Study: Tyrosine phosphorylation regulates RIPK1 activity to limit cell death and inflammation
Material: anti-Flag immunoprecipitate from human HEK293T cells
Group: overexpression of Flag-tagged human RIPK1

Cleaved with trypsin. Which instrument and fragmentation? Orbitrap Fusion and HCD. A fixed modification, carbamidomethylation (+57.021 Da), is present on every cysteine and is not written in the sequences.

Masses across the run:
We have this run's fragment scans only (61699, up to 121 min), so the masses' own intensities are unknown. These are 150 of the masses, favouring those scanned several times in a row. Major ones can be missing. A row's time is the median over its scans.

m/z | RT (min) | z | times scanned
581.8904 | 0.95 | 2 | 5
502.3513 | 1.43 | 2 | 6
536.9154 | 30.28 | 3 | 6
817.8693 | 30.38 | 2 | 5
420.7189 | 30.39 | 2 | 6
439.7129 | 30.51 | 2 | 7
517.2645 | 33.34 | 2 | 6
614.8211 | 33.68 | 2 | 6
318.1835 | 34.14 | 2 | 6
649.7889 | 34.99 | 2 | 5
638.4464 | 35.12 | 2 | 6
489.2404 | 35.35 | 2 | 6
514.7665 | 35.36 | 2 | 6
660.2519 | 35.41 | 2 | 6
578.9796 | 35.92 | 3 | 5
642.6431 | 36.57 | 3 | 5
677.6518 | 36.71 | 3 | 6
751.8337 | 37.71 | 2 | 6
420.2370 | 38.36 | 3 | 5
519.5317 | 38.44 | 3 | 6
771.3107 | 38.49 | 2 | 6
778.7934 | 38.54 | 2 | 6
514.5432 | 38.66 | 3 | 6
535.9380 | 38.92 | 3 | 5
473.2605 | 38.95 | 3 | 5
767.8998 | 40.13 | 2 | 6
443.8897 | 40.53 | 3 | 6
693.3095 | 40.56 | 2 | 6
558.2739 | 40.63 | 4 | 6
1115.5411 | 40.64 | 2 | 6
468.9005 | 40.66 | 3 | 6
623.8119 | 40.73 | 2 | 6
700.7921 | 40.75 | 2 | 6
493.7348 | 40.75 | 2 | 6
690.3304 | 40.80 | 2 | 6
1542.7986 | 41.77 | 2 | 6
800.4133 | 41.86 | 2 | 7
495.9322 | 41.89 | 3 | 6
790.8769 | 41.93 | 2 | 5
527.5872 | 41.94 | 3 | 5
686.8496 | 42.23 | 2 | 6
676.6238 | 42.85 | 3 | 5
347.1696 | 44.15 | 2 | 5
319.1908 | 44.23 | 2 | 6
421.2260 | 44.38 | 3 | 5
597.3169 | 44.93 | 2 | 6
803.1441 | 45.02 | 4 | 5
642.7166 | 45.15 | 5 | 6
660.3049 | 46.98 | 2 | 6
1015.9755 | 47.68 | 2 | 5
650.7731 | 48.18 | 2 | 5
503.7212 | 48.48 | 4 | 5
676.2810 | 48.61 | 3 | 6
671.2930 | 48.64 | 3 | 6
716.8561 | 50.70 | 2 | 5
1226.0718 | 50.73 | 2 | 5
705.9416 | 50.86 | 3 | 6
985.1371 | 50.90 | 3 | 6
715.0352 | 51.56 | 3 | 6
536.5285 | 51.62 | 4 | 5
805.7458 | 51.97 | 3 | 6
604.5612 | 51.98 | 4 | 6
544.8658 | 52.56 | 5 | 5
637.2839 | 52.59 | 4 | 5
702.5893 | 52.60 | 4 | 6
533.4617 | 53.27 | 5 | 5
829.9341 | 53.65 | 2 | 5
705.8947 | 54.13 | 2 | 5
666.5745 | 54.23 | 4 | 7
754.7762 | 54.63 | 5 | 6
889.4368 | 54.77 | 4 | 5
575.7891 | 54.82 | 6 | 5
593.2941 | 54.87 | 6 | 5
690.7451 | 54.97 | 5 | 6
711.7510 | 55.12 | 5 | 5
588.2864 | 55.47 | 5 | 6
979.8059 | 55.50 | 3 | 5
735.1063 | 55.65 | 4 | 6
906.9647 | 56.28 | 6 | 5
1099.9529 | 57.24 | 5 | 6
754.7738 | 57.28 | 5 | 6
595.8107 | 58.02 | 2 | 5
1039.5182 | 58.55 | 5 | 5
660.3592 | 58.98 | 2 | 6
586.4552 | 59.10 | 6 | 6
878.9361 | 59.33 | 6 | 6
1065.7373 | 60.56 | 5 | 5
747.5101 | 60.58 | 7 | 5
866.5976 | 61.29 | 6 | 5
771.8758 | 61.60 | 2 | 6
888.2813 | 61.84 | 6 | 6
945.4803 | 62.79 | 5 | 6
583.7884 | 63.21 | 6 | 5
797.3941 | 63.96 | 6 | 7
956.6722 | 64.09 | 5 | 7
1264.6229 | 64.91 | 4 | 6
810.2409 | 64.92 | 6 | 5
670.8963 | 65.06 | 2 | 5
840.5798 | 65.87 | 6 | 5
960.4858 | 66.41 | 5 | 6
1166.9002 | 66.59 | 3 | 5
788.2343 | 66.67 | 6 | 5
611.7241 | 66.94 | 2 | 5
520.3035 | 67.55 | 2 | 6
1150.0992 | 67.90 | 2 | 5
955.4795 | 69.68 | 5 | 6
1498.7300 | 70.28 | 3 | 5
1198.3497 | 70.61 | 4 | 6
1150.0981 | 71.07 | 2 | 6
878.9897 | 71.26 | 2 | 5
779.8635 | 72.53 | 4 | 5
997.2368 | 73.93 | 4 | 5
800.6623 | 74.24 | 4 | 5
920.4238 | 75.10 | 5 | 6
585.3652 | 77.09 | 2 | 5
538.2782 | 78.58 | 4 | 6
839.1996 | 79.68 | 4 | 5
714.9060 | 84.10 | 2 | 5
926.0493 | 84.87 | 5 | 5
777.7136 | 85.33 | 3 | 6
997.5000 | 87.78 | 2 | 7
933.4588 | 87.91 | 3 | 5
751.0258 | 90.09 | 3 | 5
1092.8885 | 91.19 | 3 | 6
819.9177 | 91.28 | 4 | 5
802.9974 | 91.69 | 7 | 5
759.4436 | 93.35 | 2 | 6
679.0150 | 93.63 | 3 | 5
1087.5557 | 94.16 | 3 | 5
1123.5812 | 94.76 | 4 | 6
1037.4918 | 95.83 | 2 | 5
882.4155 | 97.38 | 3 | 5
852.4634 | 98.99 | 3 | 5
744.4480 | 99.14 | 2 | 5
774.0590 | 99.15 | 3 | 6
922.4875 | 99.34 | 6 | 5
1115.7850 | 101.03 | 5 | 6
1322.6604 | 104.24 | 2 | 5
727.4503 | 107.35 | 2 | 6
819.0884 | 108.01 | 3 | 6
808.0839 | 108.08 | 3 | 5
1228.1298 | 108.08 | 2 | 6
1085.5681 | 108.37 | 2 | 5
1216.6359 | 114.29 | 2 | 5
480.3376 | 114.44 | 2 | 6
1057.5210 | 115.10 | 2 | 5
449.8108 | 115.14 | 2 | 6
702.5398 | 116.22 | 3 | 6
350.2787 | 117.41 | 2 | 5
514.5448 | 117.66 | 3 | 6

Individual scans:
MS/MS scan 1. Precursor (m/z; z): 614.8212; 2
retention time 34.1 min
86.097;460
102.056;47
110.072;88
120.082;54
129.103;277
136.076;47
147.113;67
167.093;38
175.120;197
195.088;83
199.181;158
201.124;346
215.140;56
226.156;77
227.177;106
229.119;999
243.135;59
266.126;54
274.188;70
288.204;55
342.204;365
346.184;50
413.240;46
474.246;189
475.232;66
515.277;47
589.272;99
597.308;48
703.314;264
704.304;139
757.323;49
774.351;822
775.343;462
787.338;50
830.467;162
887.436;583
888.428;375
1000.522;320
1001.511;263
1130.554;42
Peak assignments: {"86.097": "L/I immonium", "102.056": "E immonium", "175.120": "y1", "199.181": "internal-II-CO", "201.124": "a2", "215.140": "internal-EI-CO", "227.177": "internal-II", "229.119": "b2", "243.135": "internal-EI", "342.204": "b3", "346.184": "y3", "474.246": "y4", "589.272": "y5", "703.314": "y6", "757.323": "y7-NH3", "774.351": "y7", "887.436": "y8", "1000.522": "y9"}
Peptide matches: {"VEIIANDQGNR": 0.50, "VEILANDQGNR": 0.50}
Leucine and isoleucine cannot be told apart here.

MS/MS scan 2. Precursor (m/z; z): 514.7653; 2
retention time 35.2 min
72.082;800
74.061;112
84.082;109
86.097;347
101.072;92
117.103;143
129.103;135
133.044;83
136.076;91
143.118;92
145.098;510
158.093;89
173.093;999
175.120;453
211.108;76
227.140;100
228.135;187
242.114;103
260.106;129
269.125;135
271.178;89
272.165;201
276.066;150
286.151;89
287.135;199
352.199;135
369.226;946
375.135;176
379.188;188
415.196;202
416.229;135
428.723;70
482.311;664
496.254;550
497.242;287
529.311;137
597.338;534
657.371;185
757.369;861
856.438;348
Peak assignments: {"72.082": "V immonium", "74.061": "a1", "86.097": "L/I immonium", "133.044": "C(cam) immonium", "145.098": "a2", "158.093": "y1-NH3", "173.093": "b2", "175.120": "y1", "260.106": "internal-VC", "272.165": "b3", "276.066": "internal-CD", "352.199": "y3-NH3", "369.226": "y3", "375.135": "internal-VCD", "379.188": "y6(2+)", "428.723": "y7(2+)", "482.311": "y4", "597.338": "y5", "856.438": "y7"}
Peptide matches: {"TAVCDIPPR": 0.99}

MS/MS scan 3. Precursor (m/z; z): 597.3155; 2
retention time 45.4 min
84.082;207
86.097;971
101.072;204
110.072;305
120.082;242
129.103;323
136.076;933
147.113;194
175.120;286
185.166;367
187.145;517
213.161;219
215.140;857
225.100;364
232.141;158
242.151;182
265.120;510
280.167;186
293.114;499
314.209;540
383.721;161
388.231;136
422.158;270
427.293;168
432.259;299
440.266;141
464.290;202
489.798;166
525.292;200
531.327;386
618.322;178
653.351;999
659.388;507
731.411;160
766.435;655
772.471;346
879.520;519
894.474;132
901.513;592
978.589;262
Peak assignments: {"86.097": "L/I immonium", "101.072": "Q immonium", "136.076": "Y immonium", "175.120": "y1", "232.141": "y2", "265.120": "a2", "293.114": "b2", "422.158": "b3", "432.259": "y4", "531.327": "y5", "659.388": "y6", "772.471": "y7", "901.513": "y8"}
Peptide matches: {"YEELQVTVGR": 0.99}
Probably mixed in: TLVLLGAHGVGR, charge 2, m/z 596.87; its peaks: b2 215.140, b3 314.209, y4 388.231, b4 427.293, y5 525.292, y7 653.351, y8 766.435, y9 879.520, y10 978.589

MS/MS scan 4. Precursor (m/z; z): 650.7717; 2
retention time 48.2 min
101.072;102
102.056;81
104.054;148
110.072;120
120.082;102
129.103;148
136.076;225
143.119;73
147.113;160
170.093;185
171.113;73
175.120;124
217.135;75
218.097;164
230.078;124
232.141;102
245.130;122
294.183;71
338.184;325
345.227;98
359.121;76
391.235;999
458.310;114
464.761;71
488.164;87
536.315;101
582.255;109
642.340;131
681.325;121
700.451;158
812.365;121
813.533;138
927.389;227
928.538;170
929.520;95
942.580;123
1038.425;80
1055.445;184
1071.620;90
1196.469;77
Peak assignments: {"101.072": "Q immonium", "102.056": "E immonium", "104.054": "M immonium", "136.076": "Y immonium", "175.120": "y1", "218.097": "a2", "338.184": "y2", "582.255": "y4", "681.325": "y5", "812.365": "y6", "927.389": "y7", "1038.425": "y8-NH3", "1055.445": "y8"}
Peptide matches: {"NMQDMVEDYR": 0.99}

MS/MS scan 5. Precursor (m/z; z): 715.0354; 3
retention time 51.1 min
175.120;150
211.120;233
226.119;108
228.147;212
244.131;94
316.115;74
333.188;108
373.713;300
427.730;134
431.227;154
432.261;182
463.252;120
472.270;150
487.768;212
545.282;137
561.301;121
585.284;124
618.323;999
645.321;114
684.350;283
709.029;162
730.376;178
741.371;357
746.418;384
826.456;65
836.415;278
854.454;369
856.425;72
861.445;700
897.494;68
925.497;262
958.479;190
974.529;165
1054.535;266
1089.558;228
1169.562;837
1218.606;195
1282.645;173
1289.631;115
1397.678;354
Peak assignments: {"175.120": "y1", "211.120": "b2-NH3", "228.147": "b2", "244.131": "internal-DK", "316.115": "internal-AED", "333.188": "y3", "373.713": "y7(2+)", "427.730": "b8(2+)", "431.227": "y8(2+)", "432.261": "y4", "463.252": "b9(2+)", "472.270": "b4", "487.768": "y9(2+)", "545.282": "y10(2+)", "561.301": "y5", "585.284": "b11(2+)", "618.323": "y6", "645.321": "y12(2+)", "684.350": "b6", "709.029": "p-H2O(3+)", "730.376": "y14(2+)", "741.371": "b7", "746.418": "y7", "826.456": "a8", "836.415": "y16(2+)", "854.454": "b8", "856.425": "b16(2+)", "861.445": "y8", "897.494": "a9", "925.497": "b9", "958.479": "y18(2+)", "974.529": "y9", "1054.535": "b10", "1089.558": "y10", "1169.562": "b11", "1218.606": "y11", "1282.645": "b12", "1289.631": "y12", "1397.678": "b13"}
Peptide matches: {"ARPFPDGLAEDIDKGEVSAR": 0.99}

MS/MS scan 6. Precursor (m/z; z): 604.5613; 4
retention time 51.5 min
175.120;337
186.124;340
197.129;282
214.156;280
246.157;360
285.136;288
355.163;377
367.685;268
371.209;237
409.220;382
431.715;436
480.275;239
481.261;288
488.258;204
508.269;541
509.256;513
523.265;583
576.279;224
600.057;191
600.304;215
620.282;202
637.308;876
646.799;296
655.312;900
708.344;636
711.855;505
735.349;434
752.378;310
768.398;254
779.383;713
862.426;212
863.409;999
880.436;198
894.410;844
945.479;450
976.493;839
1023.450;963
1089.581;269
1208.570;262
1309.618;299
Peak assignments: {"175.120": "y1", "186.124": "internal-GK", "214.156": "a2", "246.157": "y2", "285.136": "internal-FH", "355.163": "internal-PEQ", "367.685": "b6-H2O(2+)", "371.209": "b3-H2O", "409.220": "y3", "431.715": "b7-H2O(2+)", "488.258": "b8-H2O(2+)", "508.269": "b4-H2O", "509.256": "b4-NH3", "523.265": "y4", "576.279": "y10(2+)", "600.057": "p-H2O(4+)", "600.304": "p-NH3(4+)", "620.282": "y5-NH3", "637.308": "y5", "646.799": "y12-NH3(2+)", "655.312": "y12(2+)", "708.344": "y6", "711.855": "y13(2+)", "735.349": "b6-NH3", "752.378": "b6", "768.398": "y14(2+)", "779.383": "y7", "862.426": "b7-H2O", "863.409": "b7-NH3", "880.436": "b7", "894.410": "y8", "945.479": "y17(2+)", "976.493": "b8-NH3", "1023.450": "y9", "1089.581": "b9-NH3", "1208.570": "y11", "1309.618": "y12"}
Peptide matches: {"QLFHPEQLITGKEDAANNYAR": 0.99}

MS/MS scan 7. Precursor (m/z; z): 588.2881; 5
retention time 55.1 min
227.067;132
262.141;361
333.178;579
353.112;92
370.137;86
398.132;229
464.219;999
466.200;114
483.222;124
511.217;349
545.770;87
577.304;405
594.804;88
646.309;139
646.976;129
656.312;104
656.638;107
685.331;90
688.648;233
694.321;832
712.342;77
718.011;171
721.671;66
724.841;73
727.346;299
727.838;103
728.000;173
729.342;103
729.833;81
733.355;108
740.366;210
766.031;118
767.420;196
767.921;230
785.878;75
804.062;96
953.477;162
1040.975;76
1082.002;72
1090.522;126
Peak assignments: {"227.067": "b2-H2O", "262.141": "y2", "333.178": "y3", "398.132": "b4-H2O", "464.219": "y4", "511.217": "b5-H2O", "545.770": "y9(2+)", "577.304": "y5", "594.804": "b11-H2O(2+)", "646.309": "y11(2+)", "685.331": "b12(2+)", "727.838": "y12(2+)", "733.355": "b19(3+)", "740.366": "y6", "766.031": "y19(3+)", "953.477": "y8", "1040.975": "b18-H2O(2+)", "1090.522": "y9"}
Peptide matches: {"EDGNILGHKLEYNYNSHNVYIMADK": 0.90}

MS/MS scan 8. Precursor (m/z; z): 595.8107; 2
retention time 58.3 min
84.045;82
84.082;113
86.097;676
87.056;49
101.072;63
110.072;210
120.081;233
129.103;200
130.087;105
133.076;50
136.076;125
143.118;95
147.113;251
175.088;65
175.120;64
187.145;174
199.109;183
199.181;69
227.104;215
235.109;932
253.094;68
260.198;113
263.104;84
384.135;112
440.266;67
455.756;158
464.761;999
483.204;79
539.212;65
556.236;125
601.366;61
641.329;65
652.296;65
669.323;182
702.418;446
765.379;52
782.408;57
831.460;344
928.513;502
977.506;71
Peak assignments: {"84.045": "E-H2O immonium", "84.082": "K-NH3 immonium", "86.097": "L/I immonium", "87.056": "N immonium", "120.081": "F immonium", "129.103": "y1-H2O", "130.087": "y1-NH3", "147.113": "y1", "199.109": "internal-PE-CO", "227.104": "internal-PE", "235.109": "a2", "260.198": "y2", "263.104": "b2", "455.756": "y8-H2O(2+)", "464.761": "y8(2+)", "556.236": "internal-PETNN", "601.366": "y5", "669.323": "internal-PETNNI", "702.418": "y6", "831.460": "y7", "928.513": "y8"}
Peptide matches: {"DFPETNNILK": 0.99}

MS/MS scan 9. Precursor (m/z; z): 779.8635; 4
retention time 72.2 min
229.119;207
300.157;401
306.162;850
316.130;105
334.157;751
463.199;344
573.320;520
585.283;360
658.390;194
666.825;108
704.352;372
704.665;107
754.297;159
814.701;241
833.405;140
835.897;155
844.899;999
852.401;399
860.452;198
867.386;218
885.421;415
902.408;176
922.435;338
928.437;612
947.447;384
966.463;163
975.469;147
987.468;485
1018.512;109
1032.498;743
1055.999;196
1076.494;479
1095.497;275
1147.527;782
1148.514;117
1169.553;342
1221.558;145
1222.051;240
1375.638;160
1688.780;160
Peak assignments: {"229.119": "internal-EV", "306.162": "a2", "316.130": "internal-WE", "334.157": "b2", "463.199": "b3", "585.283": "y10(2+)", "658.390": "y5", "666.825": "y11(2+)", "814.701": "y22(3+)", "835.897": "y15-H2O(2+)", "844.899": "y15(2+)", "852.401": "y23(3+)", "860.452": "y7", "885.421": "y24(3+)", "902.408": "y16(2+)", "928.437": "y25(3+)", "975.469": "y8", "987.468": "y18(2+)", "1032.498": "y9", "1055.999": "y19(2+)", "1169.553": "y10", "1221.558": "y22(2+)", "1222.051": "y22(2+) iso1", "1688.780": "y15"}
Peptide matches: {"FWEVISDEHGIDPTGTYHGDSDLQLER": 0.99}

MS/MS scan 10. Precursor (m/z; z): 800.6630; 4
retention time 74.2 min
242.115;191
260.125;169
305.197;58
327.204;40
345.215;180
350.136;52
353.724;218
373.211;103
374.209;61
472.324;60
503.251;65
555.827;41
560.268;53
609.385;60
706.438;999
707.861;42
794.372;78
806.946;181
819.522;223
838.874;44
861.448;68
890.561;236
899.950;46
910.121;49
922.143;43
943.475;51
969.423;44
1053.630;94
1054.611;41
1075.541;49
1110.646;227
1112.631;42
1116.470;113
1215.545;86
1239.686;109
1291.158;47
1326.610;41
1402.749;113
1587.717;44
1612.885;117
Peak assignments: {"242.115": "b3-H2O", "260.125": "b3", "305.197": "y5(2+)", "345.215": "y6-NH3(2+)", "350.136": "internal-YEG", "353.724": "y6(2+)", "373.211": "b4", "374.209": "internal-PIY", "472.324": "y4", "503.251": "internal-PIYE", "555.827": "y10(2+)", "609.385": "y5", "706.438": "y6", "794.372": "b16(2+)", "806.946": "y14(2+)", "819.522": "y7", "890.561": "y8", "910.121": "y25(3+)", "1053.630": "y9", "1110.646": "y10", "1239.686": "y11", "1291.158": "y24(2+)", "1402.749": "y12", "1612.885": "y14"}
Peptide matches: {"TTGIVM(+15.99)DSGDGVTHTVPIYEGYALPHAILR": 0.90}

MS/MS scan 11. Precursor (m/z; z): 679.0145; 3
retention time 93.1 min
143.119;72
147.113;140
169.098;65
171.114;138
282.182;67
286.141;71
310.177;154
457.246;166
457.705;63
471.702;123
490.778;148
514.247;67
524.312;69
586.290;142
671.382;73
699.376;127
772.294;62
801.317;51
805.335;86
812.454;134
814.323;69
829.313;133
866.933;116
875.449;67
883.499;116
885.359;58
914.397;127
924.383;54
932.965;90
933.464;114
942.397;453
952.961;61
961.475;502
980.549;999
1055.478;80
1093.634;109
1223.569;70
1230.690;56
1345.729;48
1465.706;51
Peak assignments: {"143.119": "a2", "147.113": "y1", "169.098": "internal-PA", "171.114": "b2", "282.182": "internal-LPA", "286.141": "b3", "310.177": "y2", "457.246": "y3", "471.702": "b8(2+)", "490.778": "y8(2+)", "524.312": "internal-PALLE", "586.290": "y4", "671.382": "internal-PALLEF", "699.376": "y5", "805.335": "b7", "812.454": "y6", "866.933": "y14-NH3(2+)", "875.449": "y14(2+)", "883.499": "y7", "914.397": "a8", "924.383": "b8-H2O", "932.965": "y15(2+)", "933.464": "y15(2+) iso1", "942.397": "b8", "952.961": "y16-NH3(2+)", "961.475": "y16(2+)", "980.549": "y8", "1055.478": "b9", "1093.634": "y9", "1223.569": "b11", "1230.690": "y10", "1345.729": "y11"}
Peptide matches: {"IGDQEFDHLPALLEFYK": 0.99}

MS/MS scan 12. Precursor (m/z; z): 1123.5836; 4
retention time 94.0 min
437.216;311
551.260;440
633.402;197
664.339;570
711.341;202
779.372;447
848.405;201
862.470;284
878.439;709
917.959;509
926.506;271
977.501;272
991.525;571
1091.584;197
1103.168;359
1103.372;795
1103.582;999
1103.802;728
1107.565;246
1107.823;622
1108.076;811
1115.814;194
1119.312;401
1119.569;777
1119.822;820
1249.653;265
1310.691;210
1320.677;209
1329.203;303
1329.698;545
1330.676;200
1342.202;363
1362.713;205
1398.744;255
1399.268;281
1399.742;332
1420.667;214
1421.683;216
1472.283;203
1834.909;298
Peak assignments: {"437.216": "b4", "551.260": "b5", "633.402": "y5", "664.339": "b6", "779.372": "b7", "848.405": "b15(2+)", "862.470": "y7", "878.439": "b8", "917.959": "y16(2+)", "977.501": "y8", "991.525": "b9", "1119.312": "p-NH3(4+)", "1119.569": "p-NH3(4+) iso1", "1119.822": "p-NH3(4+) iso2", "1249.653": "y22(2+)", "1320.677": "b24-NH3(2+)", "1329.203": "b24(2+)", "1329.698": "b24(2+) iso1", "1342.202": "y24(2+)", "1398.744": "y25(2+)", "1420.667": "b13", "1421.683": "b13 iso1", "1472.283": "y26(2+)", "1834.909": "y16"}
Peptide matches: {"LGEHNIDVLEGNEQFINAAKIITHPNFNGNTLDNDIM(+15.99)LIK": 0.90}

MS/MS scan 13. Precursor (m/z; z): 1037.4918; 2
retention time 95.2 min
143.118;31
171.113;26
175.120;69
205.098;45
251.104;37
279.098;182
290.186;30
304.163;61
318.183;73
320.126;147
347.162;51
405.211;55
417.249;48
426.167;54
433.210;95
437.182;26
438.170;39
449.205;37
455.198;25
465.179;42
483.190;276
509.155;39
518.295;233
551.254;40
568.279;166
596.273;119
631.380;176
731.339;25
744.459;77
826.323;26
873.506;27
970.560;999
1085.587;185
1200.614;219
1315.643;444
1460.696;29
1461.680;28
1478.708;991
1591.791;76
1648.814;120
Peak assignments: {"143.118": "internal-GI-CO", "171.113": "internal-GI", "175.120": "y1", "205.098": "internal-FG", "251.104": "a2", "279.098": "b2", "304.163": "y2", "318.183": "internal-FGI", "320.126": "internal-DFG", "417.249": "y3", "426.167": "b3", "433.210": "internal-DFGI", "449.205": "internal-GIYD", "465.179": "b4-H2O", "483.190": "b4", "509.155": "internal-YDDD", "518.295": "y4", "568.279": "a5", "596.273": "b5", "631.380": "y5", "731.339": "y12-NH3(2+)", "744.459": "y6", "873.506": "y7", "970.560": "y8", "1085.587": "y9", "1200.614": "y10", "1315.643": "y11", "1460.696": "y12-H2O", "1461.680": "y12-NH3", "1478.708": "y12", "1591.791": "y13", "1648.814": "y14"}
Peptide matches: {"YDFGIYDDDPEIITLER": 0.99}

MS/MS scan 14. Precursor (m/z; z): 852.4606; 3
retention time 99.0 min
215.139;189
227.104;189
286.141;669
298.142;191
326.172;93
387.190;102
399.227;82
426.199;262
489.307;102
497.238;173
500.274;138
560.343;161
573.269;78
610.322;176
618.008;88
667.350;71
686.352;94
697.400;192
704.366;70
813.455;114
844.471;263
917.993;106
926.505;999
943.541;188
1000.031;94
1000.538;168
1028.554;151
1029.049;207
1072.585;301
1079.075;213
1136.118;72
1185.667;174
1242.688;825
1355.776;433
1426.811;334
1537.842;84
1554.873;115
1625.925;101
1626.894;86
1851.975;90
Peak assignments: {"215.139": "internal-IT", "227.104": "internal-PE", "286.141": "b3", "298.142": "internal-PEA", "399.227": "b4", "426.199": "internal-PEAQ", "489.307": "y5", "497.238": "internal-PEAQA", "500.274": "b5", "560.343": "y6", "610.322": "internal-PEAQAL", "686.352": "b7-H2O", "697.400": "y7", "704.366": "b7", "813.455": "y16(2+)", "844.471": "y8", "917.993": "y18-NH3(2+)", "926.505": "y18(2+)", "943.541": "y9", "1000.031": "y19(2+)", "1000.538": "y19(2+) iso1", "1028.554": "y20(2+)", "1029.049": "y20(2+) iso1", "1072.585": "y10", "1079.075": "y21(2+)", "1185.667": "y11", "1242.688": "y12", "1355.776": "y13", "1426.811": "y14", "1537.842": "y15-NH3", "1554.873": "y15", "1625.925": "y16"}
Peptide matches: {"GVEITGFPEAQALGLEVFHAGTALK": 0.99}

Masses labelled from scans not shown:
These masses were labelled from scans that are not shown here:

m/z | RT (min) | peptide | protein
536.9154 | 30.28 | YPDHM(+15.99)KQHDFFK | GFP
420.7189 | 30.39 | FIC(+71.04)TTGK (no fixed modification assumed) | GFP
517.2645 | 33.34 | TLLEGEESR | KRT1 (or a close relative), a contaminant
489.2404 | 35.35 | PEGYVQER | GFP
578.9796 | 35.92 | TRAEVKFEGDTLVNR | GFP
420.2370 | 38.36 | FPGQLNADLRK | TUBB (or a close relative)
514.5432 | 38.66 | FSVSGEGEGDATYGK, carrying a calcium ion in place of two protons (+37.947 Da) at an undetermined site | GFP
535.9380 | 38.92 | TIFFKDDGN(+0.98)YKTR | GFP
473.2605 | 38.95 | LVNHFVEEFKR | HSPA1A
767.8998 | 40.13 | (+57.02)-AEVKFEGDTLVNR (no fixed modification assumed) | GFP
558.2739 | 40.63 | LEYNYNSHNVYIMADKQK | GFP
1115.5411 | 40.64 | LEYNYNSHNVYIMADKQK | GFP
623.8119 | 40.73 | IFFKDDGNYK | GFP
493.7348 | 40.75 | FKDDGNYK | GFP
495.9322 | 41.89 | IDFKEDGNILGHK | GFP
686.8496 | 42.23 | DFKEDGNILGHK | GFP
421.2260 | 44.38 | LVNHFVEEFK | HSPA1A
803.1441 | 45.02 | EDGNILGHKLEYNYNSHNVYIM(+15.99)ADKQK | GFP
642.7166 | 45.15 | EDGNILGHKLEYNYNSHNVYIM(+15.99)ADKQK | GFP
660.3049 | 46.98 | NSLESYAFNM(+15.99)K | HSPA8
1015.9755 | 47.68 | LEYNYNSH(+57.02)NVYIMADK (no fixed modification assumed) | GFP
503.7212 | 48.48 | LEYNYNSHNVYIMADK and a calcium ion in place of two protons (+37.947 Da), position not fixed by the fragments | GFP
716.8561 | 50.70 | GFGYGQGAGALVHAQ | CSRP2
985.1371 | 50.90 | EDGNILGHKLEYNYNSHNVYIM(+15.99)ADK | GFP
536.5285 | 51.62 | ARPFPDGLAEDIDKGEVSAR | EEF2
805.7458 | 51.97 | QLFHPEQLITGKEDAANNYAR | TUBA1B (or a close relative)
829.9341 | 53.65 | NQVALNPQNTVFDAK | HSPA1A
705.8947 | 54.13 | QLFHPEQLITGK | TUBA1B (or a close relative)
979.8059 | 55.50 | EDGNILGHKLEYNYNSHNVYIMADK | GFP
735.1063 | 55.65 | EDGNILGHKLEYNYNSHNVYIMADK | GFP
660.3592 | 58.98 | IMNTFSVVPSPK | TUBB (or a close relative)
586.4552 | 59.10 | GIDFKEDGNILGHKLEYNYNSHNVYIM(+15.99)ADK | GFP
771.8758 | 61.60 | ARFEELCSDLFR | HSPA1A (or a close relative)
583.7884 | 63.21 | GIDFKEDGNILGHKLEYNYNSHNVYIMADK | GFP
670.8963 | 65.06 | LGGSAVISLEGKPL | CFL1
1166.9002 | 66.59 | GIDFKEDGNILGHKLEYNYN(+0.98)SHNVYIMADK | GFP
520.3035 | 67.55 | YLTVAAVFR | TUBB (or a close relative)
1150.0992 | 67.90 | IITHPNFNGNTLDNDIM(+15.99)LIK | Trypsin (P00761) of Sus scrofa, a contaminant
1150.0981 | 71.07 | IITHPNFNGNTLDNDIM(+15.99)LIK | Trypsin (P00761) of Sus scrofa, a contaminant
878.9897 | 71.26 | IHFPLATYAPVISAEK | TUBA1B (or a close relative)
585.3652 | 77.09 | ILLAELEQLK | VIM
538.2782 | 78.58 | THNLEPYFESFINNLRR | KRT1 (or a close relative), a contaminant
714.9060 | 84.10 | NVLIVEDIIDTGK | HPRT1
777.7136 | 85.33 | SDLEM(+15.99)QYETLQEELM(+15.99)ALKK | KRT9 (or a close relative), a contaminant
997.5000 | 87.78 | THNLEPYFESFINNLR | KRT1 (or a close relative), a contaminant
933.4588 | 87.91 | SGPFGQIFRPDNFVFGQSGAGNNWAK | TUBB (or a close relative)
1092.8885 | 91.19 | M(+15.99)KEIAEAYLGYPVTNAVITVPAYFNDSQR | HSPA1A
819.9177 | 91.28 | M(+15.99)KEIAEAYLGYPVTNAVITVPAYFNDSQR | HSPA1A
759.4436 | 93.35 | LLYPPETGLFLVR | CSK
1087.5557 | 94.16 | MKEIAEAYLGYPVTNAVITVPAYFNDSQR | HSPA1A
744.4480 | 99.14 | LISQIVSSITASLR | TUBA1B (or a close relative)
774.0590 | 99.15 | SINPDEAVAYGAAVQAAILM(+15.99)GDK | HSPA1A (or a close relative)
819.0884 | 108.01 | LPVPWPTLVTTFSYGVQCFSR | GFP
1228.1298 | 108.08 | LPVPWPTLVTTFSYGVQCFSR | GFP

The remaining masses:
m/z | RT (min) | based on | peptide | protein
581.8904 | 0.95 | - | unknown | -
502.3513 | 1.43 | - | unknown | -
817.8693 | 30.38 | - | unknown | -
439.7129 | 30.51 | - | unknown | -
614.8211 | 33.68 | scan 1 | VEIIANDQGNR (I or L uncertain) | HSPA1A (or a close relative)
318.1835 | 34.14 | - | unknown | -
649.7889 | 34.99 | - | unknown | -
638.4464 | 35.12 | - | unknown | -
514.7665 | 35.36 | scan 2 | TAVCDIPPR | TUBB (or a close relative)
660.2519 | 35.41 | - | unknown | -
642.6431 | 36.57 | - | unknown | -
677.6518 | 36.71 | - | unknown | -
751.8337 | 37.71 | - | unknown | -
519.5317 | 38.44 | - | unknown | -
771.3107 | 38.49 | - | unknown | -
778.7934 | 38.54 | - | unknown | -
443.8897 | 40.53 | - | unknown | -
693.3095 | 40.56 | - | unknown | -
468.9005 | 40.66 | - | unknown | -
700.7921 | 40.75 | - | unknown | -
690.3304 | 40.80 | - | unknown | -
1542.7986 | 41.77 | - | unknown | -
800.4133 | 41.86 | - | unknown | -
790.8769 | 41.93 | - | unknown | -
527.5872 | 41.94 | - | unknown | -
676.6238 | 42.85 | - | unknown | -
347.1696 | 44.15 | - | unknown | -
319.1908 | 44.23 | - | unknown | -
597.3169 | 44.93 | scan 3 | YEELQVTVGR | KRT2 (or a close relative), a contaminant
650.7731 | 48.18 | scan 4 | NMQDMVEDYR | KRT1 (or a close relative), a contaminant
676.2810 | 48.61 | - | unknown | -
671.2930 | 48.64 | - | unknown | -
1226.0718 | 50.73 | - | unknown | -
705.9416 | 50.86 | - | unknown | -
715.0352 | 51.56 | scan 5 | ARPFPDGLAEDIDKGEVSAR | EEF2
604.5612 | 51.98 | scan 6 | QLFHPEQLITGKEDAANNYAR | TUBA1B (or a close relative)
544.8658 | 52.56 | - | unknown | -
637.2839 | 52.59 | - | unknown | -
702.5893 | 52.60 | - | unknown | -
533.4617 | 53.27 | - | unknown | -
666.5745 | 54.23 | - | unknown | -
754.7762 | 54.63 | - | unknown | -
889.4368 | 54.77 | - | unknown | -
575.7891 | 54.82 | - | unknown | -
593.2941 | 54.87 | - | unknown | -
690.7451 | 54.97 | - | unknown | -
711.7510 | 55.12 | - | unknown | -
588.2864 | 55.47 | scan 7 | EDGNILGHKLEYNYNSHNVYIMADK | GFP
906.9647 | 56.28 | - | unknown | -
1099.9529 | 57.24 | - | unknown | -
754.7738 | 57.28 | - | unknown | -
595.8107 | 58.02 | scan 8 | DFPETNNILK | GMPS
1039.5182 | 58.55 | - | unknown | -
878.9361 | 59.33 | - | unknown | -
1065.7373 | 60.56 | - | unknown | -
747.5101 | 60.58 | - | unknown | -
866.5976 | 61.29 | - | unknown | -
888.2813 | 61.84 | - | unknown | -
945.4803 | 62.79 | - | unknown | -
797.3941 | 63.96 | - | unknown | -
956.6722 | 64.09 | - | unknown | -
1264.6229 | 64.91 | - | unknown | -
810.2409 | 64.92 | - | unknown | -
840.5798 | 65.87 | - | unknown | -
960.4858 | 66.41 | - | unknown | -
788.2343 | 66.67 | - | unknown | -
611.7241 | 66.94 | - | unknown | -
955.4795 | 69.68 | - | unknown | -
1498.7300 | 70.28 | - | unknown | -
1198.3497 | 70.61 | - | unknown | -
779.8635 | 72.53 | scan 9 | FWEVISDEHGIDPTGTYHGDSDLQLER | TUBB4B (or a close relative)
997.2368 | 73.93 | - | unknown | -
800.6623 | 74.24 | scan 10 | TTGIVM(+15.99)DSGDGVTHTVPIYEGYALPHAILR | ACTG1 (or a close relative)
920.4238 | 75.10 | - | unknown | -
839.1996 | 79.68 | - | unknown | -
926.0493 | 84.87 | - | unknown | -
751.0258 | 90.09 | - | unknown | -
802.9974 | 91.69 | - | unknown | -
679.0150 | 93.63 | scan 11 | IGDQEFDHLPALLEFYK | CRKL
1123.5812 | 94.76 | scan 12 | LGEHNIDVLEGNEQFINAAKIITHPNFNGNTLDNDIM(+15.99)LIK | Trypsin (P00761) of Sus scrofa, a contaminant
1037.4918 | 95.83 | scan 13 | YDFGIYDDDPEIITLER | DNAJC10
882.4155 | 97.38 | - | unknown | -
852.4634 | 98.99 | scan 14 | GVEITGFPEAQALGLEVFHAGTALK | GART
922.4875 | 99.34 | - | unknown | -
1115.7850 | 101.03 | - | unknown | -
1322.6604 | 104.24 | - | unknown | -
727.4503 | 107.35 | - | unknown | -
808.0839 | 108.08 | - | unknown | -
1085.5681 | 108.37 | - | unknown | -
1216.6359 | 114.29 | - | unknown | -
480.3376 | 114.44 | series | likely an ethoxylated polymer, in a series with steps of C2H4O | -
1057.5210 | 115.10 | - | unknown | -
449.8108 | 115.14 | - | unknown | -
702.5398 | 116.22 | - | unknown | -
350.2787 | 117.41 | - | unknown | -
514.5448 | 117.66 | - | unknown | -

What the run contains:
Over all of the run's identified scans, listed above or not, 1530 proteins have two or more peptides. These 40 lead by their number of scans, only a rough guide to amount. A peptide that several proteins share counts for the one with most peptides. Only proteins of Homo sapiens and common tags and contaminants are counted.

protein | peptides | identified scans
Green fluorescent protein (GFP, P42212, Aequorea victoria) | 117 | 3248
Trypsin (P00761, Sus scrofa), a common contaminant | 39 | 672
Tubulin beta chain (TUBB, P07437) | 47 | 444
Heat shock 70 kDa protein 1A (HSPA1A, P0DMV8) | 69 | 418
Fatty acid synthase (FASN, P49327) | 139 | 348
Keratin, type II cytoskeletal 1 (KRT1, P04264), a common contaminant | 66 | 306
Heat shock cognate 71 kDa protein (HSPA8, P11142) | 50 | 272
Tubulin alpha-1B chain (TUBA1B, P68363) (or a close relative) | 42 | 249
Keratin, type I cytoskeletal 10 (KRT10, P13645), a common contaminant | 50 | 247
Actin, cytoplasmic 2 (ACTG1, P63261) | 31 | 247
Desmoplakin (DSP, P15924) | 125 | 203
Avidin (AVD, P02701, Gallus gallus), a common contaminant | 6 | 195
Trifunctional purine biosynthetic protein adenosine-3 (GART, P22102) | 61 | 187
DnaJ homolog subfamily C member 10 (DNAJC10, Q8IXB1) | 43 | 182
Keratin, type I cytoskeletal 9 (KRT9, P35527), a common contaminant | 40 | 175
Ubiquitin carboxyl-terminal hydrolase 24 (USP24, Q9UPU5) | 86 | 157
CTP synthase 1 (CTPS1, P17812) | 41 | 155
Keratin, type II cytoskeletal 2 epidermal (KRT2, P35908), a common contaminant | 46 | 154
Poly(rC)-binding protein 1 (PCBP1, Q15365) | 21 | 146
Crk-like protein (CRKL, P46109) | 24 | 141
Multifunctional protein CAD (CAD, P27708) | 81 | 138
Protein RCC2 (RCC2, Q9P258) | 31 | 138
Elongation factor 2 (EEF2, P13639) | 51 | 134
Dynamin-like GTPase OPA1, mitochondrial (OPA1, O60313) | 57 | 130
Albumin (ALB, P02769, Bos taurus), a common contaminant | 49 | 121
Myosin-9 (MYH9, P35579) | 79 | 120
Elongation factor 1-alpha 1 (EEF1A1, P68104) (or a close relative) | 32 | 115
Importin-5 (IPO5, O00410) | 49 | 110
Nuclear pore complex protein Nup155 (NUP155, O75694) | 49 | 107
Cystathionine beta-synthase (CBS, P35520) | 33 | 107
GMP synthase [glutamine-hydrolyzing] (GMPS, P49915) | 43 | 100
Plastin-3 (PLS3, P13797) | 41 | 91
Glutathione reductase, mitochondrial (GSR, P00390) | 25 | 89
Protein deacetylase HDAC6 (HDAC6, Q9UBN7) | 29 | 87
Ubiquitin-like modifier-activating enzyme 1 (UBA1, P22314) | 41 | 86
Ribonucleoside-diphosphate reductase large subunit (RRM1, P23921) | 37 | 86
ADP/ATP translocase 2 (SLC25A5, P05141) | 30 | 83
60 kDa heat shock protein, mitochondrial (HSPD1, P10809) | 38 | 81
Far upstream element-binding protein 2 (KHSRP, Q92945) | 30 | 81
Vimentin (VIM, P08670) | 35 | 77